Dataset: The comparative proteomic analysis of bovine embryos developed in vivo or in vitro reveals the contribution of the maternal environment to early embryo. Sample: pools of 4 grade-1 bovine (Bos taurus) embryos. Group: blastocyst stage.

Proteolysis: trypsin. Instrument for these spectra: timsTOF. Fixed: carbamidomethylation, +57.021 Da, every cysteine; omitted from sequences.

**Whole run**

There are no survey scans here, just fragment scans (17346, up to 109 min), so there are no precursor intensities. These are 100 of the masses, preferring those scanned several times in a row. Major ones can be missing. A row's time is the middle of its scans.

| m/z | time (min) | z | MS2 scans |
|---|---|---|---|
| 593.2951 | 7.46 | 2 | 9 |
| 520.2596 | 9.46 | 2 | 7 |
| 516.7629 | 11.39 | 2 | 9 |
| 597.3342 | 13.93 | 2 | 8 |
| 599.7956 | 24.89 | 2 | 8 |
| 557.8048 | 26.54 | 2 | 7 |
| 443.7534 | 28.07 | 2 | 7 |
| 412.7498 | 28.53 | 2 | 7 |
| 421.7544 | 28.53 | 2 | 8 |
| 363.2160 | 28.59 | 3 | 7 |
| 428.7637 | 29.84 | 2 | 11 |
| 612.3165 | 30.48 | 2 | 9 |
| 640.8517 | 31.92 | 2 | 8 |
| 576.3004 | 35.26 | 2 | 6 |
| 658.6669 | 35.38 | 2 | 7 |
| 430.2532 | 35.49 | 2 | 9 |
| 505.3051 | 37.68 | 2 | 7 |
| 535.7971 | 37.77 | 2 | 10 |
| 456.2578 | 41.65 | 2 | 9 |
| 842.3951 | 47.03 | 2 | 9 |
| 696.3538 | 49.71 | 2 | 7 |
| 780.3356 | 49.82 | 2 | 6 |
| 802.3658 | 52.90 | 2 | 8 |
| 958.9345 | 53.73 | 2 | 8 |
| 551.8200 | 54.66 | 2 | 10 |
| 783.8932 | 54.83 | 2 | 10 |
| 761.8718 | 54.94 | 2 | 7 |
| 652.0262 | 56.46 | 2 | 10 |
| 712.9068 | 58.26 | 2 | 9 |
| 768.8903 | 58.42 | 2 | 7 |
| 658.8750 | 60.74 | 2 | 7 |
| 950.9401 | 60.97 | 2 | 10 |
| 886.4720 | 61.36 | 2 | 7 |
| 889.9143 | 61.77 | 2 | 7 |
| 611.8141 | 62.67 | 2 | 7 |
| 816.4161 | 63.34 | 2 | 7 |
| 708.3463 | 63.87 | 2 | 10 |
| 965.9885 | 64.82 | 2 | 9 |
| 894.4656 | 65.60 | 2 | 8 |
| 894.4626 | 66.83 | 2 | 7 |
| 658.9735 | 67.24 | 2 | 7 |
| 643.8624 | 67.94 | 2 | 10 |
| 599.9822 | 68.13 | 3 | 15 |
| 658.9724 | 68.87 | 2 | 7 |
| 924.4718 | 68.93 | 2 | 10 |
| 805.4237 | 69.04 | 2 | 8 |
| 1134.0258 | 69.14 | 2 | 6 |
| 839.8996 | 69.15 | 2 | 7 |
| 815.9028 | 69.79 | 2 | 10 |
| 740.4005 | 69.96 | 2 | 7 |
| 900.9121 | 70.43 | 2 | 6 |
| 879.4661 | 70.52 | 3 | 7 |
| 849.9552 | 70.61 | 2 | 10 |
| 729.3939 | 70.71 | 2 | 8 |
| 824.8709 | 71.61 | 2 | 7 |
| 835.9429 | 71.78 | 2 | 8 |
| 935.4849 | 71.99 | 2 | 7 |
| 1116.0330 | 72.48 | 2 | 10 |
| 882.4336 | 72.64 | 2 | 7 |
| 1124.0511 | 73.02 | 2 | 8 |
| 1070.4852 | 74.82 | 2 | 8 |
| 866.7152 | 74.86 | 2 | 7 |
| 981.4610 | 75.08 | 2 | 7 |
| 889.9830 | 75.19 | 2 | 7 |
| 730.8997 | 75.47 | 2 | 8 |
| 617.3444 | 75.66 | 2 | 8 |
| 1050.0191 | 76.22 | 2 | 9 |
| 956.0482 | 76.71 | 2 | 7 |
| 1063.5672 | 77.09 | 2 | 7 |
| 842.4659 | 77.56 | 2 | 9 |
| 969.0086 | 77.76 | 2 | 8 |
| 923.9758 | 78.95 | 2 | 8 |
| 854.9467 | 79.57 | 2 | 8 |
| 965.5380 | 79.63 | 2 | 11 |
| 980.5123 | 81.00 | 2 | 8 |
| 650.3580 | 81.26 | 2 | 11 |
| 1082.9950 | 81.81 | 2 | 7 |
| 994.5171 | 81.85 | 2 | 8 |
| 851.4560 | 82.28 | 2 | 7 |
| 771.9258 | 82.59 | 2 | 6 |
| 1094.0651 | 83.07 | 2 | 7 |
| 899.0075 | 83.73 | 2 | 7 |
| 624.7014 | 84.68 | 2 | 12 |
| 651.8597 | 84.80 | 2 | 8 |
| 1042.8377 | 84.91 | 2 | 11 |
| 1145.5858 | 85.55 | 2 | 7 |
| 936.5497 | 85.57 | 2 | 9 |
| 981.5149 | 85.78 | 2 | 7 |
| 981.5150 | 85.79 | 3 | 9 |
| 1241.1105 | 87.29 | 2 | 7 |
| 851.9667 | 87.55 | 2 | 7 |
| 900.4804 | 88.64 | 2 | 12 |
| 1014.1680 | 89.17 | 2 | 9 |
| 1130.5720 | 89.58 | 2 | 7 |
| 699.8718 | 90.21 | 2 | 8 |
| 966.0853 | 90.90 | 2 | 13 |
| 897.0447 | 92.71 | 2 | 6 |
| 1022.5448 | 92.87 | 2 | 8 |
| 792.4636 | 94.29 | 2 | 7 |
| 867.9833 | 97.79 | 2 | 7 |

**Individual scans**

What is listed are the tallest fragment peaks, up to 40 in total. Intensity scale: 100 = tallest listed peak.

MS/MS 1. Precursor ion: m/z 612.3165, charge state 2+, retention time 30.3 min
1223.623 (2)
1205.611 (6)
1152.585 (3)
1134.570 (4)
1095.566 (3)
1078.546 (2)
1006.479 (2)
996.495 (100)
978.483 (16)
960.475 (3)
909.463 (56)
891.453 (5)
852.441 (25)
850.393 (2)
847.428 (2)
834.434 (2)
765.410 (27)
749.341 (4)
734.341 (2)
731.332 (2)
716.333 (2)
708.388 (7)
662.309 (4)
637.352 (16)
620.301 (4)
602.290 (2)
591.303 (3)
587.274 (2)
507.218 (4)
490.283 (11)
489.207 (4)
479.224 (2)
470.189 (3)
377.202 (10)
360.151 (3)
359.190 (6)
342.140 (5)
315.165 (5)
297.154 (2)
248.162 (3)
Matched peaks: y2+ at 248.162; b4-H2O+ at 297.154; b4+ at 315.165; y3-H2O+ at 359.190; y3+ at 377.202; y4+ at 490.283; b8+ at 587.274; y5+ at 637.352; y6+ at 708.388; b9-H2O+ at 716.333; b9+ at 734.341; y7+ at 765.410; y8-H2O+ at 834.434; b10+ at 847.428; y8+ at 852.441; y9-H2O+ at 891.453; y9+ at 909.463; y10-H2O+ at 978.483; y10+ at 996.495; y11+ at 1095.566; y12-H2O+ at 1134.570; y12+ at 1152.585; p+ at 1223.623
Assignment: AGVSGSGAFIETK (99%)

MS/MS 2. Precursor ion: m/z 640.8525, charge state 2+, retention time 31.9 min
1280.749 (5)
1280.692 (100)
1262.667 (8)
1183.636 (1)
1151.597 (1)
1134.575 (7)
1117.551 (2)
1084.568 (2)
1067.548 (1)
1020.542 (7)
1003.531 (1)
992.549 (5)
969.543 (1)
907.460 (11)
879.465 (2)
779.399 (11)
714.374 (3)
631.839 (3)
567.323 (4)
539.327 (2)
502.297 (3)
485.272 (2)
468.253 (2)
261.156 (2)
Matched peaks: y2+ at 261.156; b4+ at 468.253; y8++ at 485.272; y4+ at 502.297; a5+ at 539.327; b5+ at 567.323; p-H2O++ at 631.839; y6+ at 714.374; b7+ at 779.399; a8+ at 879.465; b8+ at 907.460; y8+ at 969.543; a9+ at 992.549; b9+ at 1020.542; y9-NH3+ at 1067.548; y9+ at 1084.568; b10-NH3+ at 1117.551; b10+ at 1134.575; y10+ at 1183.636; p+ at 1280.692
Assignment: PVDRVPDQLNK (99%)

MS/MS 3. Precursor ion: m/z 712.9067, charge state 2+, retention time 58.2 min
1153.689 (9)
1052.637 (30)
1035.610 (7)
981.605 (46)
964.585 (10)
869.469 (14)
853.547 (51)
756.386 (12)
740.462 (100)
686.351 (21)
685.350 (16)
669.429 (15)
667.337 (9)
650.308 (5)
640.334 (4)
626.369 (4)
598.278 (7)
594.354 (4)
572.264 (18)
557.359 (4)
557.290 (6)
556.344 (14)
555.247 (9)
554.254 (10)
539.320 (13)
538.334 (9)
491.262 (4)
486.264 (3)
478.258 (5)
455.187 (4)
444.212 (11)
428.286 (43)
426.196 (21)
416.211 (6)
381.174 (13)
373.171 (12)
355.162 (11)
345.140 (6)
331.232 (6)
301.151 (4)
Matched peaks: internal TAQ at 301.151; y3+ at 331.232; b4-H2O+ at 355.162; b4+ at 373.171; a5+ at 416.211; b5-H2O+ at 426.196; y4+ at 428.286; b5+ at 444.212; y5-NH3+ at 539.320; b6-H2O+ at 554.254; y5+ at 556.344; b6+ at 572.264; b7-H2O+ at 667.337; y6+ at 669.429; b7+ at 685.350; y7+ at 740.462; b8+ at 756.386; y8+ at 853.547; b9+ at 869.469; y9-NH3+ at 964.585; y9+ at 981.605; y10-NH3+ at 1035.610; y10+ at 1052.637; y11+ at 1153.689
Assignment: GDVTAQIALQPALK (99%)

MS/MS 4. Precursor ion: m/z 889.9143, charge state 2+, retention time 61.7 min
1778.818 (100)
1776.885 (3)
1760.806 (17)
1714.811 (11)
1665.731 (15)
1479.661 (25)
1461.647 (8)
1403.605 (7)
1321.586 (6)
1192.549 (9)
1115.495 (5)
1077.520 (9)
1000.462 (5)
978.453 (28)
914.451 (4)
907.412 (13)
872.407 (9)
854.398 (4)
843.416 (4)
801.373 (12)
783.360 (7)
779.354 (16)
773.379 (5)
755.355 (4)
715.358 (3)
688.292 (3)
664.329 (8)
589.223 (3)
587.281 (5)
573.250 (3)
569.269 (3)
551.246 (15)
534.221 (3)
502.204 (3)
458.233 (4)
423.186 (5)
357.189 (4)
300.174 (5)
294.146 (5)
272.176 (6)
Matched peaks: a2+ at 272.176; y2+ at 294.146; b2+ at 300.174; b3+ at 357.189; y3+ at 423.186; b4+ at 458.233; y4-NH3+ at 534.221; y4+ at 551.246; b5-H2O+ at 569.269; b5+ at 587.281; y5+ at 664.329; y6-CH4SO+ at 715.358; a7+ at 773.379; y6+ at 779.354; b7-H2O+ at 783.360; b7+ at 801.373; y7-CH4SO+ at 843.416; b8-H2O+ at 854.398; b8+ at 872.407; y7+ at 907.412; y8-CH4SO+ at 914.451; y8+ at 978.453; b9+ at 1000.462; y9+ at 1077.520; b10+ at 1115.495; y10+ at 1192.549; y11+ at 1321.586; y13-H2O+ at 1461.647; y13+ at 1479.661; y14+ at 1665.731; p+ at 1778.818
Assignment: LWGTEDVAQDIQEM(ox)K (99%)

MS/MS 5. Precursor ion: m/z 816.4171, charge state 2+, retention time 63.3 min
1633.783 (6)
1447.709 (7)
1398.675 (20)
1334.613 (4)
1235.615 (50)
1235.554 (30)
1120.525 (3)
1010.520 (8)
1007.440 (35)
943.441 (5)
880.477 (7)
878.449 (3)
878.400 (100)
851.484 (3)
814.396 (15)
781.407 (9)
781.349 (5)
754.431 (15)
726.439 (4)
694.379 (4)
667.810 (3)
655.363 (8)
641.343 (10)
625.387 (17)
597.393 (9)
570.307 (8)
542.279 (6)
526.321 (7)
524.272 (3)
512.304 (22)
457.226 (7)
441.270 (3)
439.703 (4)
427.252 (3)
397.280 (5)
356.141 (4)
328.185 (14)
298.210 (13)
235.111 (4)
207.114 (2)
Matched peaks: b3+ at 298.210; internal LVD at 328.185; b4+ at 397.280; y8++ at 439.703; internal ILVD at 441.270; internal VDLE at 457.226; b5+ at 512.304; a6+ at 597.393; b6+ at 625.387; y12++ at 667.810; a7+ at 726.439; b7+ at 754.431; y7+ at 781.349; y8-CH4SO+ at 814.396; b8+ at 851.484; y8+ at 878.400; y9-CH4SO+ at 943.441; y9+ at 1007.440; y10+ at 1120.525; y11+ at 1235.554; y12+ at 1334.613; y13+ at 1447.709
Assignment: AILVDLEPGTM(ox)DSVR (99%)
Looks chimeric with: SFYPEEVSSM(ox)VLTK (2+), giving y6+ at 694.379; y7+ at 781.407; y8+ at 880.477; y11+ at 1235.615; y12+ at 1398.675

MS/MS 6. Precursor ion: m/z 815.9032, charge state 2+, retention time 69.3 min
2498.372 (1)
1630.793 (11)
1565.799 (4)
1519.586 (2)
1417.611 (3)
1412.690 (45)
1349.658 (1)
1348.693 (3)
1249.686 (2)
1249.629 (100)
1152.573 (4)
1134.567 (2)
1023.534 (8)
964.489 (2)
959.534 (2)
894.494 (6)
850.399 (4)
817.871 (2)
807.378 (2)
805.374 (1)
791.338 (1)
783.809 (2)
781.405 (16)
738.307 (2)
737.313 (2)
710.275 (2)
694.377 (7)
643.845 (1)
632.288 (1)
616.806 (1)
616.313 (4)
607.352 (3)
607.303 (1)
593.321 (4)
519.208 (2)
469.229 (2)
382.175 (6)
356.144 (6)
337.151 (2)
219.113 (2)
Matched peaks: b2+ at 219.113; internal PEE at 356.144; b3+ at 382.175; internal PEEI at 469.229; internal YPEE at 519.208; y5+ at 607.352; y11-H2O++ at 616.313; y11-NH3++ at 616.806; y6+ at 694.377; b6+ at 737.313; y7+ at 781.405; p-NH3++ at 807.378; b7+ at 850.399; y8+ at 894.494; y9-CH4SO+ at 959.534; y9+ at 1023.534; y10-H2O+ at 1134.567; y10+ at 1152.573; y11+ at 1249.629; y12-CH4SO+ at 1348.693; y12+ at 1412.690; p+ at 1630.793
Assignment: AFYPEEISSM(ox)VLTK (99%)

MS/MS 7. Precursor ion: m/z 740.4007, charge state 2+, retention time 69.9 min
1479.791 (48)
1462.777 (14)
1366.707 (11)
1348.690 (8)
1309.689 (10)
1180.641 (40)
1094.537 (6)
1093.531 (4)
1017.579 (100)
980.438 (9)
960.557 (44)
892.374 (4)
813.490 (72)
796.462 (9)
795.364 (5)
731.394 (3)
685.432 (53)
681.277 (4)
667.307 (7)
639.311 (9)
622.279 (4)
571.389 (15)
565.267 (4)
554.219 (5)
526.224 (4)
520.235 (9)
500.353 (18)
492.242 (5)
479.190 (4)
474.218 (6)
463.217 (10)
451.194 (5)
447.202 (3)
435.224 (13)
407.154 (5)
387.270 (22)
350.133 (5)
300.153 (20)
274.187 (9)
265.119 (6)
Matched peaks: y2+ at 274.187; b3+ at 300.153; internal GEY at 350.133; y3+ at 387.270; internal GEYG at 407.154; a4+ at 435.224; b4+ at 463.217; a5+ at 492.242; y4+ at 500.353; b5+ at 520.235; y5+ at 571.389; a6+ at 639.311; b6+ at 667.307; y6+ at 685.432; p-H2O++ at 731.394; b7+ at 795.364; y7-NH3+ at 796.462; y7+ at 813.490; b8-NH3+ at 892.374; y8+ at 960.557; b9+ at 980.438; y9+ at 1017.579; b10+ at 1093.531; y10+ at 1180.641; y11+ at 1309.689; y12-H2O+ at 1348.690; y12+ at 1366.707; p+ at 1479.791
Assignment: LGEYGFQNALIVR (99%)

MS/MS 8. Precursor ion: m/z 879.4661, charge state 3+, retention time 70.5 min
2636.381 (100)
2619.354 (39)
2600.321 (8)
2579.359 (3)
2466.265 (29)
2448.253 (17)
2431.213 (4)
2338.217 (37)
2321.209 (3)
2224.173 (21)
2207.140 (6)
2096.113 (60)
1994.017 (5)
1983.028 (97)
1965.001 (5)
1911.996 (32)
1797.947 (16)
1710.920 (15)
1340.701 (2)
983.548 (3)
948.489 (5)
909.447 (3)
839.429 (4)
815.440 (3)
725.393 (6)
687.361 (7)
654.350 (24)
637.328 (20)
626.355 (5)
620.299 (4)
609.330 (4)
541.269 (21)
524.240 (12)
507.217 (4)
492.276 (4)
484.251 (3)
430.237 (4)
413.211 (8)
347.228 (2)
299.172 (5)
Matched peaks: b3+ at 299.172; y3+ at 347.228; b4+ at 413.211; internal LQNQ at 484.251; y9++ at 492.276; b5-NH3+ at 524.240; b5+ at 541.269; a6+ at 626.355; b6-NH3+ at 637.328; b6+ at 654.350; y6+ at 687.361; b7+ at 725.393; b8+ at 839.429; b9-NH3+ at 909.447; y9+ at 983.548; y12+ at 1340.701; y16+ at 1710.920; y17+ at 1797.947; y18+ at 1911.996; y19-H2O+ at 1965.001; y19+ at 1983.028; y20+ at 2096.113; y21-NH3+ at 2207.140; y21+ at 2224.173; y22-NH3+ at 2321.209; y22+ at 2338.217; y23-H2O+ at 2448.253; y23+ at 2466.265; y24+ at 2579.359; p+ at 2636.381
Assignment: GLQNQIANSGLTVELDAPKPQDLSK (99%)

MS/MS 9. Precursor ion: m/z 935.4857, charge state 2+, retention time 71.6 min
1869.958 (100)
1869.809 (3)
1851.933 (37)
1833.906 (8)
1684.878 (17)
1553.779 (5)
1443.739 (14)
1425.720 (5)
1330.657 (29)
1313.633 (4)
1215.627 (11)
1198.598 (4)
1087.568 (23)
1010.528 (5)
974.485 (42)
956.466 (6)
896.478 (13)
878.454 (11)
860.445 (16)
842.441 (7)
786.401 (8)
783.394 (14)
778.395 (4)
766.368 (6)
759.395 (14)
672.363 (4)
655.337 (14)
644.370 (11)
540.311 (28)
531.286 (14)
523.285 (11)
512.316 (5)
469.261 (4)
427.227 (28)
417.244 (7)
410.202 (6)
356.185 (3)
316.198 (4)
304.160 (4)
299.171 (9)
Matched peaks: b3+ at 299.171; y2+ at 304.160; b4-NH3+ at 410.202; y3+ at 417.244; b4+ at 427.227; a5+ at 512.316; b5-NH3+ at 523.285; y4+ at 531.286; b5+ at 540.311; y5+ at 644.370; b6+ at 655.337; y6+ at 759.395; b7-NH3+ at 766.368; b7+ at 783.394; y13++ at 786.401; y7-H2O+ at 842.441; y7+ at 860.445; b8+ at 896.478; y8-H2O+ at 956.466; y8+ at 974.485; b9+ at 1010.528; y9+ at 1087.568; y10-NH3+ at 1198.598; y10+ at 1215.627; y11-NH3+ at 1313.633; y11+ at 1330.657; y12-H2O+ at 1425.720; y12+ at 1443.739; y13-H2O+ at 1553.779; y14+ at 1684.878; p+ at 1869.958
Assignment: ANLQIDQLNTDLNLER (99%)

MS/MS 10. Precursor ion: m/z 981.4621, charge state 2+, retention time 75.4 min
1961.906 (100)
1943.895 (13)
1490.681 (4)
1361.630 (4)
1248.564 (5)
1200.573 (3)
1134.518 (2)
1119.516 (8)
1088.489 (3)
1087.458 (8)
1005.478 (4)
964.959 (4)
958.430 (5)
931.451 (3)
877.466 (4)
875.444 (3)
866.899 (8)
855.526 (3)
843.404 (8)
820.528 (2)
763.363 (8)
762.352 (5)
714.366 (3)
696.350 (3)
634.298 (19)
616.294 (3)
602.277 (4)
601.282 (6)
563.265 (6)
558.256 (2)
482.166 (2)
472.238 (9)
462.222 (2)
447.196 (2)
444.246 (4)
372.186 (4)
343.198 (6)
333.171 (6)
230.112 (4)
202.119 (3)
Matched peaks: a2+ at 202.119; b2+ at 230.112; y3+ at 333.171; b3+ at 343.198; a4+ at 444.246; y4+ at 462.222; b4+ at 472.238; y5+ at 563.265; b5+ at 601.282; y6-H2O+ at 616.294; y6+ at 634.298; b6-H2O+ at 696.350; b6+ at 714.366; y7+ at 762.352; b7+ at 843.404; y15++ at 866.899; y8+ at 875.444; b8+ at 958.430; b9+ at 1087.458; y10+ at 1119.516; b10+ at 1200.573; y11+ at 1248.564; y12+ at 1361.630; y13+ at 1490.681; p+ at 1961.906
Assignment: TQLEELEDELQATEDAK (99%)

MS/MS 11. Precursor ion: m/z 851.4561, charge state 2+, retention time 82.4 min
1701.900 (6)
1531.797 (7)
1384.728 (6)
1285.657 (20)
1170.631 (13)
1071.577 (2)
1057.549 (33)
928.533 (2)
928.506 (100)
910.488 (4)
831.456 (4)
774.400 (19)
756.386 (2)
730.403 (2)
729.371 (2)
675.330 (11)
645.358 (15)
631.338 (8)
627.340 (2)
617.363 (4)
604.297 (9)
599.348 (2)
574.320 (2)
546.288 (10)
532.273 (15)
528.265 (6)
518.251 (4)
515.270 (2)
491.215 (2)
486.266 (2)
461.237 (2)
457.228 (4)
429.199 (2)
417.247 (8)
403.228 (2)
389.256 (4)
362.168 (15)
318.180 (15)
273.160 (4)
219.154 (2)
Matched peaks: b3+ at 318.180; internal FVD at 362.168; a4+ at 389.256; y3+ at 403.228; b4+ at 417.247; internal VDLE at 457.228; internal VFVD at 461.237; y4+ at 518.251; b5+ at 532.273; a6+ at 617.363; y5+ at 631.338; b6+ at 645.358; y6+ at 730.403; b7-H2O+ at 756.386; b7+ at 774.400; y7+ at 831.456; y8-H2O+ at 910.488; y8+ at 928.506; y9+ at 1057.549; b10+ at 1071.577; y10+ at 1170.631; y11+ at 1285.657; y12+ at 1384.728; y13+ at 1531.797; p+ at 1701.900
Assignment: AVFVDLEPTVIDEVR (99%)

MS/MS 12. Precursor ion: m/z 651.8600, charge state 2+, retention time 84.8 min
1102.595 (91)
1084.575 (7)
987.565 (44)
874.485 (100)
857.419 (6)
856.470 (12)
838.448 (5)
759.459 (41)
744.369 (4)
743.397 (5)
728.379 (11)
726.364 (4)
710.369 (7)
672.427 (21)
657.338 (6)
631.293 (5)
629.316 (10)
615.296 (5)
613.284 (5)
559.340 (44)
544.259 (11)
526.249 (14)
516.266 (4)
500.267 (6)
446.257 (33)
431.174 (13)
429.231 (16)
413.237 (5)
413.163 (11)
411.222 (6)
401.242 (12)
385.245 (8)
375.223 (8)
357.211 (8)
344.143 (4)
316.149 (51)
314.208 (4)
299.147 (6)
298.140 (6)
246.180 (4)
Matched peaks: y2+ at 246.180; b3-H2O+ at 298.140; internal SII at 314.208; b3+ at 316.149; internal DLD at 344.143; y3-H2O+ at 357.211; y3+ at 375.223; internal SIIA at 385.245; b4-H2O+ at 411.222; internal IAEV at 413.237; b4+ at 429.231; internal DLDS at 431.174; y4+ at 446.257; a5+ at 516.266; b5-H2O+ at 526.249; b5+ at 544.259; y5+ at 559.340; b6-H2O+ at 613.284; b6+ at 631.293; y6+ at 672.427; b7-H2O+ at 726.364; b7+ at 744.369; y7+ at 759.459; y8-H2O+ at 856.470; y8+ at 874.485; y9+ at 987.565; y10-H2O+ at 1084.575; y10+ at 1102.595
Assignment: SLDLDSIIAEVK (99%)

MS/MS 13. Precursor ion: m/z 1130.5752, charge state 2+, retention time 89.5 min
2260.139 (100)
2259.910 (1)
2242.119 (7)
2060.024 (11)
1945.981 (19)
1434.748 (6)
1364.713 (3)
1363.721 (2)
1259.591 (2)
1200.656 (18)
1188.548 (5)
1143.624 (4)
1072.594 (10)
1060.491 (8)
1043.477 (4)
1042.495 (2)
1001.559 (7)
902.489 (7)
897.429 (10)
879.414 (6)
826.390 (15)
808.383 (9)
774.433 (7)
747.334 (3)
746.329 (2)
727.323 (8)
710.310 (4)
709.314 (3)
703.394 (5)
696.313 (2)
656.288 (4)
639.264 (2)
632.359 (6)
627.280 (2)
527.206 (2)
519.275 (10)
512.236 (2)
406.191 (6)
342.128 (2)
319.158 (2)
Matched peaks: y3+ at 319.158; internal PDE at 342.128; y4+ at 406.191; internal PDEAV at 512.236; y5+ at 519.275; y6+ at 632.359; b6-NH3+ at 639.264; b6+ at 656.288; y7+ at 703.394; b7-H2O+ at 709.314; b7+ at 727.323; y8+ at 774.433; b8-H2O+ at 808.383; b8+ at 826.390; b9-H2O+ at 879.414; b9+ at 897.429; y9+ at 902.489; y10+ at 1001.559; b10+ at 1060.491; y11+ at 1072.594; y12+ at 1143.624; b12+ at 1188.548; y13+ at 1200.656; b13+ at 1259.591; y14+ at 1363.721; y14+ M+1 at 1364.713; y15+ at 1434.748; y20+ at 1945.981; y21+ at 2060.024; p+ at 2260.139
Assignment: SINPDEAVAYGAAVQAAILSGDK (99%)

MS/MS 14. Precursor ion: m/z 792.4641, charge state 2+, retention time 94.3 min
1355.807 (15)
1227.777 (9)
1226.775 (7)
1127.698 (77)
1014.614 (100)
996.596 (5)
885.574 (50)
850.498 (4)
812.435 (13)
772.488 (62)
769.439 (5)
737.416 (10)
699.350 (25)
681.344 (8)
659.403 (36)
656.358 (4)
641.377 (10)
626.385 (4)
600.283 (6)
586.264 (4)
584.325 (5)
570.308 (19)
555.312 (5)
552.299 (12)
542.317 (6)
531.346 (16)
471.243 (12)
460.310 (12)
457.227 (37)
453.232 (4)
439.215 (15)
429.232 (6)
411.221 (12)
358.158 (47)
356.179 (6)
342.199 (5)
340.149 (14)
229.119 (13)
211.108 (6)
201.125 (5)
Matched peaks: a2+ at 201.125; b2-H2O+ at 211.108; b2+ at 229.119; b3-H2O+ at 340.149; internal EVI at 342.199; b3+ at 358.158; a4+ at 429.232; b4-H2O+ at 439.215; b4+ at 457.227; y4+ at 460.310; internal EVIE at 471.243; y5+ at 531.346; a5+ at 542.317; b5-H2O+ at 552.299; b5+ at 570.308; y6+ at 659.403; b6-H2O+ at 681.344; b6+ at 699.350; y7+ at 772.488; b7+ at 812.435; y8+ at 885.574; y9-H2O+ at 996.596; y9+ at 1014.614; y10+ at 1127.698; y11+ at 1226.775; y11+ M+1 at 1227.777; y12+ at 1355.807
Assignment: EVEVIEIIQATVIK (99%)

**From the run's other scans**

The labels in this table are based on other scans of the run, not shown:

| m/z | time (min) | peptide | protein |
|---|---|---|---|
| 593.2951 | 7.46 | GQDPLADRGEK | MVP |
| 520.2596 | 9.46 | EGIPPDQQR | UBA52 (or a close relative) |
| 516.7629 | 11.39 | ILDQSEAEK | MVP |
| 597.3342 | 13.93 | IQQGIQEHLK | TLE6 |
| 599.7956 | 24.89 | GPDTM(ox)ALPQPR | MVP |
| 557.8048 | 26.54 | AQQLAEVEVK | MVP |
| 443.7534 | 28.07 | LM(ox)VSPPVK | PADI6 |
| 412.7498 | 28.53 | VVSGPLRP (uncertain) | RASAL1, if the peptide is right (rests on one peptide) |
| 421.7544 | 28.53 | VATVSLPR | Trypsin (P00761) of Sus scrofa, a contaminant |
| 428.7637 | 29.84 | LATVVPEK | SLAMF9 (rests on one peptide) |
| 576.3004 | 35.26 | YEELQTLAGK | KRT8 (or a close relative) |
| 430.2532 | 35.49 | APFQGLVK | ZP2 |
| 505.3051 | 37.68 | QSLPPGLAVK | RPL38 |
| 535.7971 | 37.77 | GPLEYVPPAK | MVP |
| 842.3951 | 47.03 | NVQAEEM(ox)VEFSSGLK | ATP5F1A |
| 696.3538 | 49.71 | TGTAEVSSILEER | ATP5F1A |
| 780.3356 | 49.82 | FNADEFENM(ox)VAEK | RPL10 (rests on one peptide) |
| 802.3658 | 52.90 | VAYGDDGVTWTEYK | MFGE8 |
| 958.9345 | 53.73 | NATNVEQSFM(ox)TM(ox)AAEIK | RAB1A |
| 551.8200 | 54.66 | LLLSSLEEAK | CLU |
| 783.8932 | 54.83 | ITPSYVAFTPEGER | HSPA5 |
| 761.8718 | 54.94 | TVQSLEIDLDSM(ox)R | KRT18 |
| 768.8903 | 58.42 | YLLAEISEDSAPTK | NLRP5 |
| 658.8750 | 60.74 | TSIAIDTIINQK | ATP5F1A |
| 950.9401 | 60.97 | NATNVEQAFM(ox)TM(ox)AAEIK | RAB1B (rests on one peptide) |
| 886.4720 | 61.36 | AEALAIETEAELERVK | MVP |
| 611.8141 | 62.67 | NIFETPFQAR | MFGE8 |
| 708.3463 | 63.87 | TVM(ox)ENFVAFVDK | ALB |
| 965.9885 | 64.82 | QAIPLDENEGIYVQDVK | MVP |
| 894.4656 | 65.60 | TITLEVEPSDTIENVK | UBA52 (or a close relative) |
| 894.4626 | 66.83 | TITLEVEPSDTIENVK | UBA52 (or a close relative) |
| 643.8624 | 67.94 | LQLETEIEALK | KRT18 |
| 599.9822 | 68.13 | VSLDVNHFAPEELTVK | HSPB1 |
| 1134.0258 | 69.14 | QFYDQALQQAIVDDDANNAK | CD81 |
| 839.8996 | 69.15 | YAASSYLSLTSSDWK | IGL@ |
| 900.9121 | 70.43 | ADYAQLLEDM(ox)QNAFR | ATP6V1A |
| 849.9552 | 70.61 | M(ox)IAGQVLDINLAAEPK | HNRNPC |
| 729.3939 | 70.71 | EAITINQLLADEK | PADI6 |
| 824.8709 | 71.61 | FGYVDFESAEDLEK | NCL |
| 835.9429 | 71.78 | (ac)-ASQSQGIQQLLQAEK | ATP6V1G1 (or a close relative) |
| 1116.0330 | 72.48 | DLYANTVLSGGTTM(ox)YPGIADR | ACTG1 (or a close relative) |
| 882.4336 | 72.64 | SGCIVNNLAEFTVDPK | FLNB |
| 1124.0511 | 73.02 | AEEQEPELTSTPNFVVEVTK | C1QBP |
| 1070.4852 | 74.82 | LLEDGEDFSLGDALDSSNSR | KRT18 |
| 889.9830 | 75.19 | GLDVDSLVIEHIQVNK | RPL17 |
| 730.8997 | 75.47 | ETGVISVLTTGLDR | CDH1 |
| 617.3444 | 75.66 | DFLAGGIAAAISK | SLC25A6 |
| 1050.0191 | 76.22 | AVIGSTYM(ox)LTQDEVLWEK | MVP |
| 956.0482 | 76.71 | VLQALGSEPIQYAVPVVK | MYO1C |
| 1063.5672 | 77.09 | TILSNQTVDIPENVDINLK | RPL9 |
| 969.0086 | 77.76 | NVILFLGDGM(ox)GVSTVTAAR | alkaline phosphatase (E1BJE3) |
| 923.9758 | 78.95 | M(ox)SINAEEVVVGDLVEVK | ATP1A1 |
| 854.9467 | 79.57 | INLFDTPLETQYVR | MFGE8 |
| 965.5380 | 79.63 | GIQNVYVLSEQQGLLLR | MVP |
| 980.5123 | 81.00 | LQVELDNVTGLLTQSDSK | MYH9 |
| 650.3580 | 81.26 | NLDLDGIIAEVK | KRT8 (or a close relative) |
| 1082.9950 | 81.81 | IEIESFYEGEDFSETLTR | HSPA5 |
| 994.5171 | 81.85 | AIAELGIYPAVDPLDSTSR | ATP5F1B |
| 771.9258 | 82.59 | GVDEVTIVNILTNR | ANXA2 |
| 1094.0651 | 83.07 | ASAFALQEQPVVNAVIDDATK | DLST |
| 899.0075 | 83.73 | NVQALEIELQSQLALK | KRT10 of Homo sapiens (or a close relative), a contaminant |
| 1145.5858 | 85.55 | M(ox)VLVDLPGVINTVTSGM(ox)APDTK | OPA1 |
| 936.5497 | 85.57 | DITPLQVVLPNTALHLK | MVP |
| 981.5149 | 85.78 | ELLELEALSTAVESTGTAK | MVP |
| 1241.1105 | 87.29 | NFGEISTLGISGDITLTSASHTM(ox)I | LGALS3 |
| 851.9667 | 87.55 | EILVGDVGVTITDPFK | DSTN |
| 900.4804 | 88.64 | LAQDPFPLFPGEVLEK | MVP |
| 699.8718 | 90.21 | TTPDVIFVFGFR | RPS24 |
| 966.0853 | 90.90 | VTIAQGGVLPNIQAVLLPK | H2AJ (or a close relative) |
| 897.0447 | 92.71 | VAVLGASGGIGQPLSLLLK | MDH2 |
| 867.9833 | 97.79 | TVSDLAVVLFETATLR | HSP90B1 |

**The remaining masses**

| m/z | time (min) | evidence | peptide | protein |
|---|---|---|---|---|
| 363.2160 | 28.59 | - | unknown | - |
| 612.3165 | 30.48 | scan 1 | AGVSGSGAFIETK | ZP4 |
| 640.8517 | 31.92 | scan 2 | PVDRVPDQLNK | ZP3 |
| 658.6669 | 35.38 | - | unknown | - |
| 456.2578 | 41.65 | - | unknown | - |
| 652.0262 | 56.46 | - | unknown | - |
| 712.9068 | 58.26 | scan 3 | GDVTAQIALQPALK | SOD2 |
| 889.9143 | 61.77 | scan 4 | LWGTEDVAQDIQEM(ox)K | SLC2A3 |
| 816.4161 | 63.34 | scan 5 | AILVDLEPGTM(ox)DSVR | TUBB5 (or a close relative) |
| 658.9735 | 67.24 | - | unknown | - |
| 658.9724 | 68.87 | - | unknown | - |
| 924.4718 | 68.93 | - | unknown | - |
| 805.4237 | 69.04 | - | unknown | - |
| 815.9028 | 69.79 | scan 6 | AFYPEEISSM(ox)VLTK | HSPA1A (or a close relative) |
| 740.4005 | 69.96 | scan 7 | LGEYGFQNALIVR | ALB |
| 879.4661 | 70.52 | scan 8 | GLQNQIANSGLTVELDAPKPQDLSK | KRT18 |
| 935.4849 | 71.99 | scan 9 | ANLQIDQLNTDLNLER | MYH9 |
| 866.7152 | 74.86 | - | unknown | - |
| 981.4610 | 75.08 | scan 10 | TQLEELEDELQATEDAK | MYH10 |
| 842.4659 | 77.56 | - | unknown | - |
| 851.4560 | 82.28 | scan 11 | AVFVDLEPTVIDEVR | Tubulin alpha-1B chain (P81947) (or a close relative) |
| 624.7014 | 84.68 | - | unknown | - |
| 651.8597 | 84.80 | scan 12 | SLDLDSIIAEVK | KRT1 of Homo sapiens (or a close relative), a contaminant |
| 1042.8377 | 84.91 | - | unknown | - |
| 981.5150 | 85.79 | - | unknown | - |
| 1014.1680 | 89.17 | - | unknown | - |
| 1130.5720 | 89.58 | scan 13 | SINPDEAVAYGAAVQAAILSGDK | HSPA8 |
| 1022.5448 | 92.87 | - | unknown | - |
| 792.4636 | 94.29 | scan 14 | EVEVIEIIQATVIK | MVP |

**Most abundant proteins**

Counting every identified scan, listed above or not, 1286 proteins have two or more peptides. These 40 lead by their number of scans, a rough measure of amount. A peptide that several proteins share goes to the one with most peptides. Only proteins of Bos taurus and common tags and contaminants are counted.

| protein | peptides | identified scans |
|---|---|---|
| Major vault protein (MVP, Q3SYU9) | 52 | 340 |
| AHNAK nucleoprotein (AHNAK, A0A3Q1NE82) | 108 | 208 |
| Zona pellucida sperm-binding protein 4 (ZP4, Q9BH11) | 15 | 182 |
| Filamin B (FLNB, E1BKX7) | 82 | 169 |
| Myosin-9 (MYH9, F1MQ37) | 60 | 156 |
| Keratin, type II cytoskeletal 8 (KRT8, P05786) | 41 | 132 |
| Trypsin (P00761, Sus scrofa), a common contaminant | 9 | 127 |
| Zona pellucida sperm-binding protein 2 (ZP2, Q9BH10) | 19 | 114 |
| Endoplasmic reticulum chaperone BiP (HSPA5, Q0VCX2) | 35 | 110 |
| Actin, cytoplasmic 2 (ACTG1, P63258) | 20 | 90 |
| Myosin-10 (MYH10, Q27991) | 42 | 86 |
| Keratin, type II cytoskeletal 1 (KRT1, P04264, Homo sapiens), a common contaminant | 26 | 83 |
| KRT18 protein (KRT18, A6H7D3) | 23 | 76 |
| Ezrin (EZR, P31976) | 30 | 75 |
| Heat shock cognate 71 kDa protein (HSPA8, P19120) | 22 | 75 |
| 60 kDa heat shock protein, mitochondrial (HSPD1, P31081) | 22 | 73 |
| Albumin (ALB, P02769) | 16 | 71 |
| Sodium/potassium-transporting ATPase subunit alpha-1 (ATP1A1, Q08DA1) | 28 | 68 |
| Stress-70 protein, mitochondrial (HSPA9, Q3ZCH0) | 27 | 68 |
| ATP synthase F(1) complex subunit alpha, mitochondrial (ATP5F1A, P19483) | 19 | 63 |
| Dynamin-like GTPase OPA1, mitochondrial (OPA1, A0A3Q1LJL3) | 26 | 61 |
| Lactadherin (MFGE8, Q95114) | 17 | 61 |
| Protein disulfide-isomerase A3 (PDIA3, P38657) | 20 | 58 |
| Cytoplasmic dynein 1 heavy chain 1 (DYNC1H1, E1BDX8) | 36 | 57 |
| Endoplasmin (HSP90B1, Q95M18) | 28 | 57 |
| ATP synthase F(1) complex catalytic subunit beta, mitochondrial (ATP5F1B, P00829) | 14 | 54 |
| Hypoxia up-regulated protein 1 (HYOU1, A0A3Q1MJM1) | 23 | 52 |
| Elongation factor 1-alpha 1 (EEF1A1, P68103) | 14 | 52 |
| Complement C3 (C3, Q2UVX4) | 13 | 50 |
| Zona pellucida sperm-binding protein 3 (ZP3, P48830) | 11 | 50 |
| C-1-tetrahydrofolate synthase, cytoplasmic (MTHFD1, A4FUD0) | 23 | 48 |
| Keratin, type I cytoskeletal 10 (KRT10, P13645, Homo sapiens), a common contaminant | 20 | 48 |
| Heat shock protein HSP 90-alpha (HSP90AA1, Q76LV2) | 20 | 43 |
| enoyl-CoA hydratase (HADHA, A0A3Q1NDR1) | 16 | 43 |
| Protein-arginine deiminase (PADI6, A0AAA9TGP5) | 15 | 43 |
| Fibronectin (FN1, P07589) | 22 | 41 |
| Protein disulfide-isomerase A4 (PDIA4, Q29RV1) | 20 | 40 |
| NACHT, LRR and PYD domains-containing protein 5 (NLRP5, Q647I9) | 19 | 40 |
| Annexin A2 (ANXA2, P04272) | 16 | 40 |
| Malate dehydrogenase, mitochondrial (MDH2, Q32LG3) | 15 | 39 |

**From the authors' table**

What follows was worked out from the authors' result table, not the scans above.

**Proteome of bovine (Bos taurus) blastocysts (1 to 283 of 1985)**

Pools of four top-grade cattle blastocysts were analysed whole. The blastocyst has an outer epithelial layer, the trophectoderm, around a fluid-filled cavity and an inner cell mass. The study compared embryos grown in donor cows with embryos produced in vitro, but these pools are not labelled with their origin.

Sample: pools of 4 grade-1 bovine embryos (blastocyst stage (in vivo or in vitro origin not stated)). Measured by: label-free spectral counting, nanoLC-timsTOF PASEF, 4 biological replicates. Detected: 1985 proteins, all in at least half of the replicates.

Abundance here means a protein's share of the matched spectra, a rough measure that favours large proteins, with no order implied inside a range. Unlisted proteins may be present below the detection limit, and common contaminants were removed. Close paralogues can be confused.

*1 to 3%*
{"Gene": "AHNAK", "Protein name": "AHNAK nucleoprotein"}
{"Gene": "FLNB", "Protein name": "Filamin B"}
{"Gene": "KRT8", "Protein name": "Keratin, type II cytoskeletal 8"}
{"Gene": "MVP", "Protein name": "Major vault protein"}
{"Gene": "MYH9", "Protein name": "Myosin heavy chain 9"}
{"Gene": "ZP4", "Protein name": "Zona pellucida sperm-binding protein 4"}

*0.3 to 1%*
{"Gene": "ACTB", "Protein name": "Actin, cytoplasmic 1"}
{"Gene": "ACTG1", "Protein name": "Actin, cytoplasmic 2"}
{"Gene": "ACTN4", "Protein name": "Alpha-actinin-4"}
{"Gene": "ANXA2", "Protein name": "Annexin A2"}
{"Gene": "ANXA6", "Protein name": "Annexin A6"}
{"Gene": "ATP1A1", "Protein name": "Sodium/potassium-transporting ATPase subunit alpha-1"}
{"Gene": "ATP5F1A", "Protein name": "ATP synthase subunit alpha"}
{"Gene": "ATP5F1B", "Protein name": "ATP synthase F(1) complex catalytic subunit beta, mitochondrial"}
{"Gene": "C3", "Protein name": "Complement C3"}
{"Gene": "CTNNA1", "Protein name": "Catenin alpha-1"}
{"Gene": "DSP", "Protein name": "Desmoplakin"}
{"Gene": "DYNC1H1", "Protein name": "Dynein cytoplasmic 1 heavy chain 1"}
{"Gene": "EEF1A1", "Protein name": "Elongation factor 1-alpha 1"}
{"Gene": "EPPK1", "Protein name": "Uncharacterized protein"}
{"Gene": "EZR", "Protein name": "Ezrin"}
{"Gene": "FN1", "Protein name": "Fibronectin"}
{"Gene": "HADHA", "Protein name": "Enoyl-CoA hydratase"}
{"Gene": "HSP90B1", "Protein name": "Endoplasmin"}
{"Gene": "HSPA5", "Protein name": "Endoplasmic reticulum chaperone BiP"}
{"Gene": "HSPA8", "Protein name": "Heat shock cognate 71 kDa protein"}
{"Gene": "HSPA9", "Protein name": "Stress-70 protein, mitochondrial"}
{"Gene": "HSPB1", "Protein name": "Heat shock protein beta-1"}
{"Gene": "HSPD1", "Protein name": "60 kDa chaperonin"}
{"Gene": "HYOU1", "Protein name": "Hypoxia up-regulated 1"}
{"Gene": "KRT18", "Protein name": "Keratin 18"}
{"Gene": "LOC528262", "Protein name": "Alkaline phosphatase"}
{"Gene": "LRP2", "Protein name": "LDL receptor related protein 2"}
{"Gene": "MFGE8", "Protein name": "Lactadherin"}
{"Gene": "MYH10", "Protein name": "Myosin-10"}
{"Gene": "NLRP5", "Protein name": "NACHT, LRR and PYD domains-containing protein 5"}
{"Gene": "NLRP8", "Protein name": "NLR family pyrin domain containing 8"}
{"Gene": "OPA1", "Protein name": "Dynamin-like 120 kDa protein, form S1"}
{"Gene": "PDIA3", "Protein name": "Protein disulfide-isomerase A3"}
{"Gene": "ZP2", "Protein name": "Zona pellucida sperm-binding protein 2"}
{"Gene": "ZP3", "Protein name": "Zona pellucida sperm-binding protein 3"}

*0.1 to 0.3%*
{"Gene": "A0A3Q1MBN5", "Protein": "Histone H2B"}
{"Gene": "ABCB1", "Protein": "Uncharacterized protein"}
{"Gene": "ACAA2", "Protein": "3-ketoacyl-CoA thiolase, mitochondrial"}
{"Gene": "ACAT1", "Protein": "Acetyl-CoA acetyltransferase, mitochondrial"}
{"Gene": "ACCSL", "Protein": "Aminotran_1_2 domain-containing protein"}
{"Gene": "ACO2", "Protein": "Aconitate hydratase, mitochondrial"}
{"Gene": "ACTN1", "Protein": "Alpha-actinin-1"}
{"Gene": "AKAP12", "Protein": "A-kinase anchoring protein 12"}
{"Gene": "AKR1B1", "Protein": "Aldo-keto reductase family 1 member B1"}
{"Gene": "ALDH2", "Protein": "Aldehyde dehydrogenase, mitochondrial"}
{"Gene": "ALDH7A1", "Protein": "Alpha-aminoadipic semialdehyde dehydrogenase"}
{"Gene": "ANXA1", "Protein": "Annexin A1"}
{"Gene": "ANXA5", "Protein": "Annexin"}
{"Gene": "ATP2A2", "Protein": "Calcium-transporting ATPase"}
{"Gene": "BASP1", "Protein": "Brain acid soluble protein 1"}
{"Gene": "C1QBP", "Protein": "Complement component 1 Q subcomponent-binding protein, mitochondrial"}
{"Gene": "CAND1", "Protein": "Cullin-associated NEDD8-dissociated protein 1"}
{"Gene": "CANX", "Protein": "Calnexin"}
{"Gene": "CCT2", "Protein": "T-complex protein 1 subunit beta"}
{"Gene": "CCT3", "Protein": "T-complex protein 1 subunit gamma"}
{"Gene": "CCT4", "Protein": "T-complex protein 1 subunit delta"}
{"Gene": "CCT6A", "Protein": "T-complex protein 1 subunit zeta"}
{"Gene": "CCT7", "Protein": "T-complex protein 1 subunit eta"}
{"Gene": "CCT8", "Protein": "T-complex protein 1 subunit theta"}
{"Gene": "CGN", "Protein": "Cingulin"}
{"Gene": "CKAP5", "Protein": "Cytoskeleton associated protein 5"}
{"Gene": "CKB", "Protein": "Creatine kinase B-type"}
{"Gene": "CLIP1", "Protein": "CAP-Gly domain containing linker protein 1"}
{"Gene": "CLTC", "Protein": "Clathrin heavy chain 1"}
{"Gene": "CLU", "Protein": "Clusterin"}
{"Gene": "COPA", "Protein": "Coatomer subunit alpha"}
{"Gene": "CS", "Protein": "Citrate synthase, mitochondrial"}
{"Gene": "CTNND1", "Protein": "Catenin delta 1"}
{"Gene": "DDX17", "Protein": "RNA helicase"}
{"Gene": "DDX21", "Protein": "RNA helicase"}
{"Gene": "DDX3X", "Protein": "RNA helicase"}
{"Gene": "DDX5", "Protein": "DEAD box protein 5"}
{"Gene": "DHX9", "Protein": "ATP-dependent RNA helicase A"}
{"Gene": "DLD", "Protein": "Dihydrolipoyl dehydrogenase, mitochondrial"}
{"Gene": "DLST", "Protein": "Dihydrolipoyllysine-residue succinyltransferase component of 2-oxoglutarate dehydrogenase complex, mitochondrial"}
{"Gene": "E1BCL3", "Protein": "Nucleophosmin"}
{"Gene": "EEA1", "Protein": "Early endosome antigen 1"}
{"Gene": "EEF1D", "Protein": "Elongation factor 1-delta"}
{"Gene": "EEF2", "Protein": "Elongation factor 2"}
{"Gene": "EIF3A", "Protein": "Eukaryotic translation initiation factor 3 subunit A"}
{"Gene": "EIF4A1", "Protein": "Eukaryotic initiation factor 4A-I"}
{"Gene": "EIF4G1", "Protein": "Eukaryotic translation initiation factor 4 gamma 1"}
{"Gene": "ENPEP", "Protein": "Aminopeptidase"}
{"Gene": "EPB41L2", "Protein": "Erythrocyte membrane protein band 4.1 like 2"}
{"Gene": "EPRS1", "Protein": "Glutamyl-tRNA synthetase"}
{"Gene": "ESYT1", "Protein": "Extended synaptotagmin 1"}
{"Gene": "ETFA", "Protein": "Electron transfer flavoprotein subunit alpha"}
{"Gene": "FASN", "Protein": "3-hydroxyacyl-[acyl-carrier-protein] dehydratase"}
{"Gene": "FH", "Protein": "Fumarate hydratase, mitochondrial"}
{"Gene": "FLNA", "Protein": "Filamin A"}
{"Gene": "FLNC", "Protein": "Filamin C"}
{"Gene": "G3BP1", "Protein": "Ras GTPase-activating protein-binding protein 1"}
{"Gene": "GANAB", "Protein": "Glucosidase II alpha subunit"}
{"Gene": "GAPDH", "Protein": "Glyceraldehyde-3-phosphate dehydrogenase"}
{"Gene": "GLUD1", "Protein": "Glutamate dehydrogenase 1, mitochondrial"}
{"Gene": "GOLGB1", "Protein": "Golgin B1"}
{"Gene": "GSTM3", "Protein": "Glutathione S-transferase"}
{"Gene": "H2AC20", "Protein": "Histone H2A type 2-C"}
{"Gene": "H4C9", "Protein": "Histone H4"}
{"Gene": "HADHB", "Protein": "Trifunctional enzyme subunit beta, mitochondrial"}
{"Gene": "HDLBP", "Protein": "High density lipoprotein binding protein"}
{"Gene": "HIBADH", "Protein": "3-hydroxyisobutyrate dehydrogenase, mitochondrial"}
{"Gene": "HNRNPA2B1", "Protein": "Heterogeneous nuclear ribonucleoproteins A2/B1"}
{"Gene": "HNRNPH1", "Protein": "Heterogeneous nuclear ribonucleoprotein H1"}
{"Gene": "HNRNPK", "Protein": "Heterogeneous nuclear ribonucleoprotein K"}
{"Gene": "HNRNPL", "Protein": "Heterogeneous nuclear ribonucleoprotein L"}
{"Gene": "HNRNPM", "Protein": "Heterogeneous nuclear ribonucleoprotein M"}
{"Gene": "HNRNPU", "Protein": "Heterogeneous nuclear ribonucleoprotein U"}
{"Gene": "HNRPC", "Protein": "Heterogeneous nuclear ribonucleoprotein C (C1/C2)"}
{"Gene": "HSD17B10", "Protein": "3-hydroxyacyl-CoA dehydrogenase type-2"}
{"Gene": "HSP90AA1", "Protein": "Heat shock protein HSP 90-alpha"}
{"Gene": "HSP90AB1", "Protein": "Heat shock protein HSP 90-beta"}
{"Gene": "HSPA1B", "Protein": "Heat shock 70 kDa protein 1B"}
{"Gene": "HSPA2", "Protein": "Heat shock 70kDa protein 1A"}
{"Gene": "HSPA4", "Protein": "Heat shock 70 kDa protein 4"}
{"Gene": "IDH3A", "Protein": "Isocitrate dehydrogenase"}
{"Gene": "IGF2BP1", "Protein": "IGF-II mRNA-binding protein 1"}
{"Gene": "ILF3", "Protein": "Interleukin enhancer binding factor 3"}
{"Gene": "IMMT", "Protein": "MICOS complex subunit MIC60"}
{"Gene": "IQGAP1", "Protein": "IQ motif containing GTPase activating protein 1"}
{"Gene": "IQGAP2", "Protein": "IQ motif containing GTPase activating protein 2"}
{"Gene": "ITGA6", "Protein": "Integrin subunit alpha 6"}
{"Gene": "ITGB1", "Protein": "Integrin beta-1"}
{"Gene": "JUP", "Protein": "Junction plakoglobin"}
{"Gene": "KIF23", "Protein": "Kinesin family member 23"}
{"Gene": "KPNB1", "Protein": "Karyopherin subunit beta 1"}
{"Gene": "KRT19", "Protein": "Keratin, type I cytoskeletal 19"}
{"Gene": "KTN1", "Protein": "Kinectin 1"}
{"Gene": "LETM1", "Protein": "Mitochondrial proton/calcium exchanger protein"}
{"Gene": "LGALS3", "Protein": "Galectin"}
{"Gene": "LIG1", "Protein": "DNA ligase"}
{"Gene": "LMNA", "Protein": "Lamin A/C"}
{"Gene": "LMNB1", "Protein": "Lamin B1"}
{"Gene": "LOC100301263", "Protein": "NACHT domain-containing protein"}
{"Gene": "LOC516378", "Protein": "Alkaline phosphatase"}
{"Gene": "LOC615989", "Protein": "Protein FAM151A"}
{"Gene": "LONP1", "Protein": "Lon protease homolog, mitochondrial"}
{"Gene": "LRPPRC", "Protein": "Leucine rich pentatricopeptide repeat containing"}
{"Gene": "MACF1", "Protein": "Microtubule actin crosslinking factor 1"}
{"Gene": "MAP4", "Protein": "Microtubule-associated protein 4"}
{"Gene": "MATR3", "Protein": "Uncharacterized protein"}
{"Gene": "MDH2", "Protein": "Malate dehydrogenase, mitochondrial"}
{"Gene": "MSN", "Protein": "Moesin"}
{"Gene": "MTHFD1", "Protein": "C-1-tetrahydrofolate synthase, cytoplasmic"}
{"Gene": "MTHFD1L", "Protein": "Monofunctional C1-tetrahydrofolate synthase, mitochondrial"}
{"Gene": "MYBBP1A", "Protein": "MYB binding protein 1a"}
{"Gene": "MYL6", "Protein": "Myosin light polypeptide 6"}
{"Gene": "MYO1B", "Protein": "MYO1B protein"}
{"Gene": "MYO1C", "Protein": "Unconventional myosin-Ic"}
{"Gene": "NADK2", "Protein": "NAD kinase 2, mitochondrial"}
{"Gene": "NASP", "Protein": "Nuclear autoantigenic sperm protein"}
{"Gene": "NCL", "Protein": "Nucleolin"}
{"Gene": "NDUFS1", "Protein": "NADH-ubiquinone oxidoreductase 75 kDa subunit, mitochondrial"}
{"Gene": "NHERF1", "Protein": "Na(+)/H(+) exchange regulatory cofactor NHE-RF1"}
{"Gene": "NLRP13", "Protein": "NLR family pyrin domain containing 13"}
{"Gene": "NLRP14", "Protein": "NLR family pyrin domain containing 14"}
{"Gene": "NLRP9", "Protein": "NACHT, LRR and PYD domains-containing protein 9"}
{"Gene": "NOP56", "Protein": "Nucleolar protein 56"}
{"Gene": "NSF", "Protein": "Vesicle-fusing ATPase"}
{"Gene": "OGDH", "Protein": "2-oxoglutarate dehydrogenase complex component E1"}
{"Gene": "OVGP1", "Protein": "Oviduct-specific glycoprotein"}
{"Gene": "P4HB", "Protein": "Protein disulfide-isomerase"}
{"Gene": "PABPC1", "Protein": "Polyadenylate-binding protein 1"}
{"Gene": "PADI6", "Protein": "Protein-arginine deiminase"}
{"Gene": "PARP1", "Protein": "Poly [ADP-ribose] polymerase"}
{"Gene": "PC", "Protein": "Pyruvate carboxylase, mitochondrial"}
{"Gene": "PDHB", "Protein": "Pyruvate dehydrogenase E1 component subunit beta, mitochondrial"}
{"Gene": "PDIA4", "Protein": "Protein disulfide-isomerase A4"}
{"Gene": "PDIA6", "Protein": "Protein disulfide isomerase family A member 6"}
{"Gene": "PHB1", "Protein": "Prohibitin 1"}
{"Gene": "PHB2", "Protein": "Prohibitin-2"}
{"Gene": "PKM", "Protein": "Pyruvate kinase"}
{"Gene": "PLEC", "Protein": "Plectin"}
{"Gene": "PLIN2", "Protein": "Perilipin-2"}
{"Gene": "PRDX1", "Protein": "Peroxiredoxin-1"}
{"Gene": "PRDX3", "Protein": "Thioredoxin-dependent peroxide reductase, mitochondrial"}
{"Gene": "PSMD11", "Protein": "26S proteasome non-ATPase regulatory subunit 11"}
{"Gene": "PTBP1", "Protein": "Polypyrimidine tract-binding protein 1"}
{"Gene": "PTGFRN", "Protein": "Prostaglandin F2 receptor inhibitor"}
{"Gene": "RAB11B", "Protein": "Ras-related protein Rab-11B"}
{"Gene": "RAB1A", "Protein": "RAB1A, member RAS oncogene family"}
{"Gene": "RPL17", "Protein": "Large ribosomal subunit protein uL22"}
{"Gene": "RPL3", "Protein": "Large ribosomal subunit protein uL3"}
{"Gene": "RPL6", "Protein": "Large ribosomal subunit protein eL6"}
{"Gene": "RPLP0", "Protein": "60S acidic ribosomal protein P0"}
{"Gene": "RPLP2", "Protein": "Large ribosomal subunit protein P2"}
{"Gene": "RPN1", "Protein": "Dolichyl-diphosphooligosaccharide--protein glycosyltransferase subunit 1"}
{"Gene": "RPS2", "Protein": "Small ribosomal subunit protein uS5"}
{"Gene": "RPS3", "Protein": "Small ribosomal subunit protein uS3"}
{"Gene": "RPS3A", "Protein": "Small ribosomal subunit protein eS1"}
{"Gene": "RRBP1", "Protein": "Ribosome binding protein 1"}
{"Gene": "SLC25A24", "Protein": "Mitochondrial adenyl nucleotide antiporter SLC25A24"}
{"Gene": "SLC25A6", "Protein": "ADP/ATP translocase 3"}
{"Gene": "SLC2A3", "Protein": "Solute carrier family 2, facilitated glucose transporter member 3"}
{"Gene": "SLC3A2", "Protein": "SLC3A2 protein"}
{"Gene": "SND1", "Protein": "Staphylococcal nuclease domain-containing protein 1"}
{"Gene": "SRSF1", "Protein": "Serine/arginine-rich splicing factor 1"}
{"Gene": "STIP1", "Protein": "Stress-induced-phosphoprotein 1"}
{"Gene": "STOML2", "Protein": "Stomatin (EPB72)-like 2"}
{"Gene": "SYNCRIP", "Protein": "Synaptotagmin binding cytoplasmic RNA interacting protein"}
{"Gene": "TCP1", "Protein": "CCT-alpha"}
{"Gene": "TLE6", "Protein": "TLE family member 6, subcortical maternal complex member"}
{"Gene": "TLL2", "Protein": "Metalloendopeptidase"}
{"Gene": "TOP2A", "Protein": "DNA topoisomerase 2"}
{"Gene": "TRIM28", "Protein": "Tripartite motif containing 28"}
{"Gene": "TUBA1C", "Protein": "Tubulin alpha-1C chain"}
{"Gene": "TUBB4B", "Protein": "Tubulin beta-4B chain"}
{"Gene": "TUFM", "Protein": "Elongation factor Tu, mitochondrial"}
{"Gene": "UBB/UBC/RPS27A/…", "Protein": "Polyubiquitin-B"}
{"Gene": "UHRF2", "Protein": "RING-type E3 ubiquitin transferase"}
{"Gene": "UQCRC1", "Protein": "Cytochrome b-c1 complex subunit 1, mitochondrial"}
{"Gene": "UQCRC2", "Protein": "Cytochrome b-c1 complex subunit 2, mitochondrial"}
{"Gene": "VCP", "Protein": "Transitional endoplasmic reticulum ATPase"}
{"Gene": "VDAC1", "Protein": "Non-selective voltage-gated ion channel VDAC1"}
{"Gene": "YWHAE", "Protein": "14-3-3 protein epsilon"}

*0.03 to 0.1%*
{"Gene": "A0A3Q1LR94", "Name": "Nucleoplasmin domain-containing protein"}
{"Gene": "ACAA1", "Name": "Acetyl-CoA acyltransferase 1"}
{"Gene": "ACSL3", "Name": "Acyl-CoA synthetase long chain family member 3"}
{"Gene": "AFG3L2", "Name": "Mitochondrial inner membrane m-AAA protease component AFG3L2"}
{"Gene": "AIFM1", "Name": "Apoptosis inducing factor mitochondria associated 1"}
{"Gene": "ALDOA", "Name": "Fructose-bisphosphate aldolase"}
{"Gene": "ANXA8", "Name": "Annexin A8"}
{"Gene": "ATP5PD", "Name": "ATP synthase peripheral stalk subunit d, mitochondrial"}
{"Gene": "ATP6V1B2", "Name": "V-type proton ATPase subunit B, brain isoform"}
{"Gene": "CALR", "Name": "Calreticulin"}
{"Gene": "CARS1", "Name": "Cysteinyl-tRNA synthetase"}
{"Gene": "CDH1", "Name": "Cadherin-1"}
{"Gene": "CKAP4", "Name": "Cytoskeleton associated protein 4"}
{"Gene": "COBLL1", "Name": "Cobl domain-containing protein"}
{"Gene": "CTNNB1", "Name": "Catenin beta-1"}
{"Gene": "DLAT", "Name": "Dihydrolipoyllysine-residue acetyltransferase component of pyruvate dehydrogenase complex"}
{"Gene": "DSG2", "Name": "Desmoglein 2"}
{"Gene": "EFTUD2", "Name": "116 kDa U5 small nuclear ribonucleoprotein component"}
{"Gene": "EHD1", "Name": "EH domain-containing protein 1"}
{"Gene": "ENSEMBL:ENSBTAP00000024462", "Name": "(Bos taurus) 47 kDa protein"}
{"Gene": "GOLGA4", "Name": "Golgin A4"}
{"Gene": "HIP1", "Name": "Huntingtin interacting protein 1"}
{"Gene": "HNRNPA1", "Name": "Heterogeneous nuclear ribonucleoprotein A1"}
{"Gene": "HNRNPH3", "Name": "Heterogeneous nuclear ribonucleoprotein H3"}
{"Gene": "HNRNPR", "Name": "Heterogeneous nuclear ribonucleoprotein R"}
{"Gene": "HSPH1", "Name": "Heat shock protein 105 kDa"}
{"Gene": "IARS2", "Name": "Isoleucyl-tRNA synthetase"}
{"Gene": "IGF2BP3", "Name": "Insulin like growth factor 2 mRNA binding protein 3"}
{"Gene": "ILF2", "Name": "Interleukin enhancer binding factor 2"}
{"Gene": "KHDC3L", "Name": "KH domain containing 3 like, subcortical maternal complex member"}
{"Gene": "KHSRP", "Name": "KH-type splicing regulatory protein"}
{"Gene": "KIF5B", "Name": "Kinesin-like protein"}
{"Gene": "LOC112445649", "Name": "Histone H4"}
{"Gene": "MCM3", "Name": "DNA replication licensing factor MCM3"}
{"Gene": "MOV10", "Name": "Putative helicase MOV-10"}
{"Gene": "MYL9", "Name": "Myosin regulatory light polypeptide 9"}
{"Gene": "NUMA1", "Name": "Nuclear mitotic apparatus protein 1"}
{"Gene": "PACSIN2", "Name": "Protein kinase C and casein kinase substrate in neurons 2"}
{"Gene": "PDCD6IP", "Name": "Programmed cell death 6 interacting protein"}
{"Gene": "PRDX4", "Name": "Peroxiredoxin-4"}
{"Gene": "PSMC2", "Name": "26S proteasome regulatory subunit 7"}
{"Gene": "PSMC3", "Name": "Proteasome 26S subunit, ATPase 3"}
{"Gene": "RAB5B", "Name": "RAB5B, member RAS oncogene family"}
{"Gene": "RPL10A", "Name": "Large ribosomal subunit protein uL1"}
{"Gene": "RPL4", "Name": "Large ribosomal subunit protein uL4"}
{"Gene": "RPL7", "Name": "Large ribosomal subunit protein uL30"}
{"Gene": "RPL9", "Name": "Large ribosomal subunit protein uL6"}
{"Gene": "RPN2", "Name": "Dolichyl-diphosphooligosaccharide--protein glycosyltransferase subunit 2"}
{"Gene": "RPS18", "Name": "Small ribosomal subunit protein uS13"}
{"Gene": "RPS8", "Name": "Small ribosomal subunit protein eS8"}
{"Gene": "RPSA", "Name": "Small ribosomal subunit protein uS2"}
{"Gene": "SERPINE2", "Name": "Serine protease inhibitor clade E member 2"}
{"Gene": "SHMT2", "Name": "Serine hydroxymethyltransferase, mitochondrial"}
{"Gene": "TIMM44", "Name": "Mitochondrial import inner membrane translocase subunit TIM44"}
{"Gene": "TRAP1", "Name": "Heat shock protein 75 kDa, mitochondrial"}
{"Gene": "UBA1", "Name": "Ubiquitin-like modifier-activating enzyme 1"}
{"Gene": "UHRF1", "Name": "E3 ubiquitin-protein ligase UHRF1"}
{"Gene": "VAPB", "Name": "Vesicle-associated membrane protein-associated protein B"}
{"Gene": "VDAC2", "Name": "Non-selective voltage-gated ion channel VDAC2"}
{"Gene": "VDAC3", "Name": "Non-selective voltage-gated ion channel VDAC3"}
{"Gene": "YBX1", "Name": "Y-box-binding protein 1"}
{"Gene": "YWHAZ", "Name": "14-3-3 protein zeta/delta"}

Keratins 8 and 18, desmoplakin, catenin alpha-1, ezrin and the Na+/K+-ATPase alpha-1 subunit reflect the trophectoderm epithelium, whose junctions and ion pumping drive cavity formation. Zona pellucida proteins are still detected, since the embryos had not hatched, and oocyte-derived NLRP5 and NLRP8 persist at lower rank.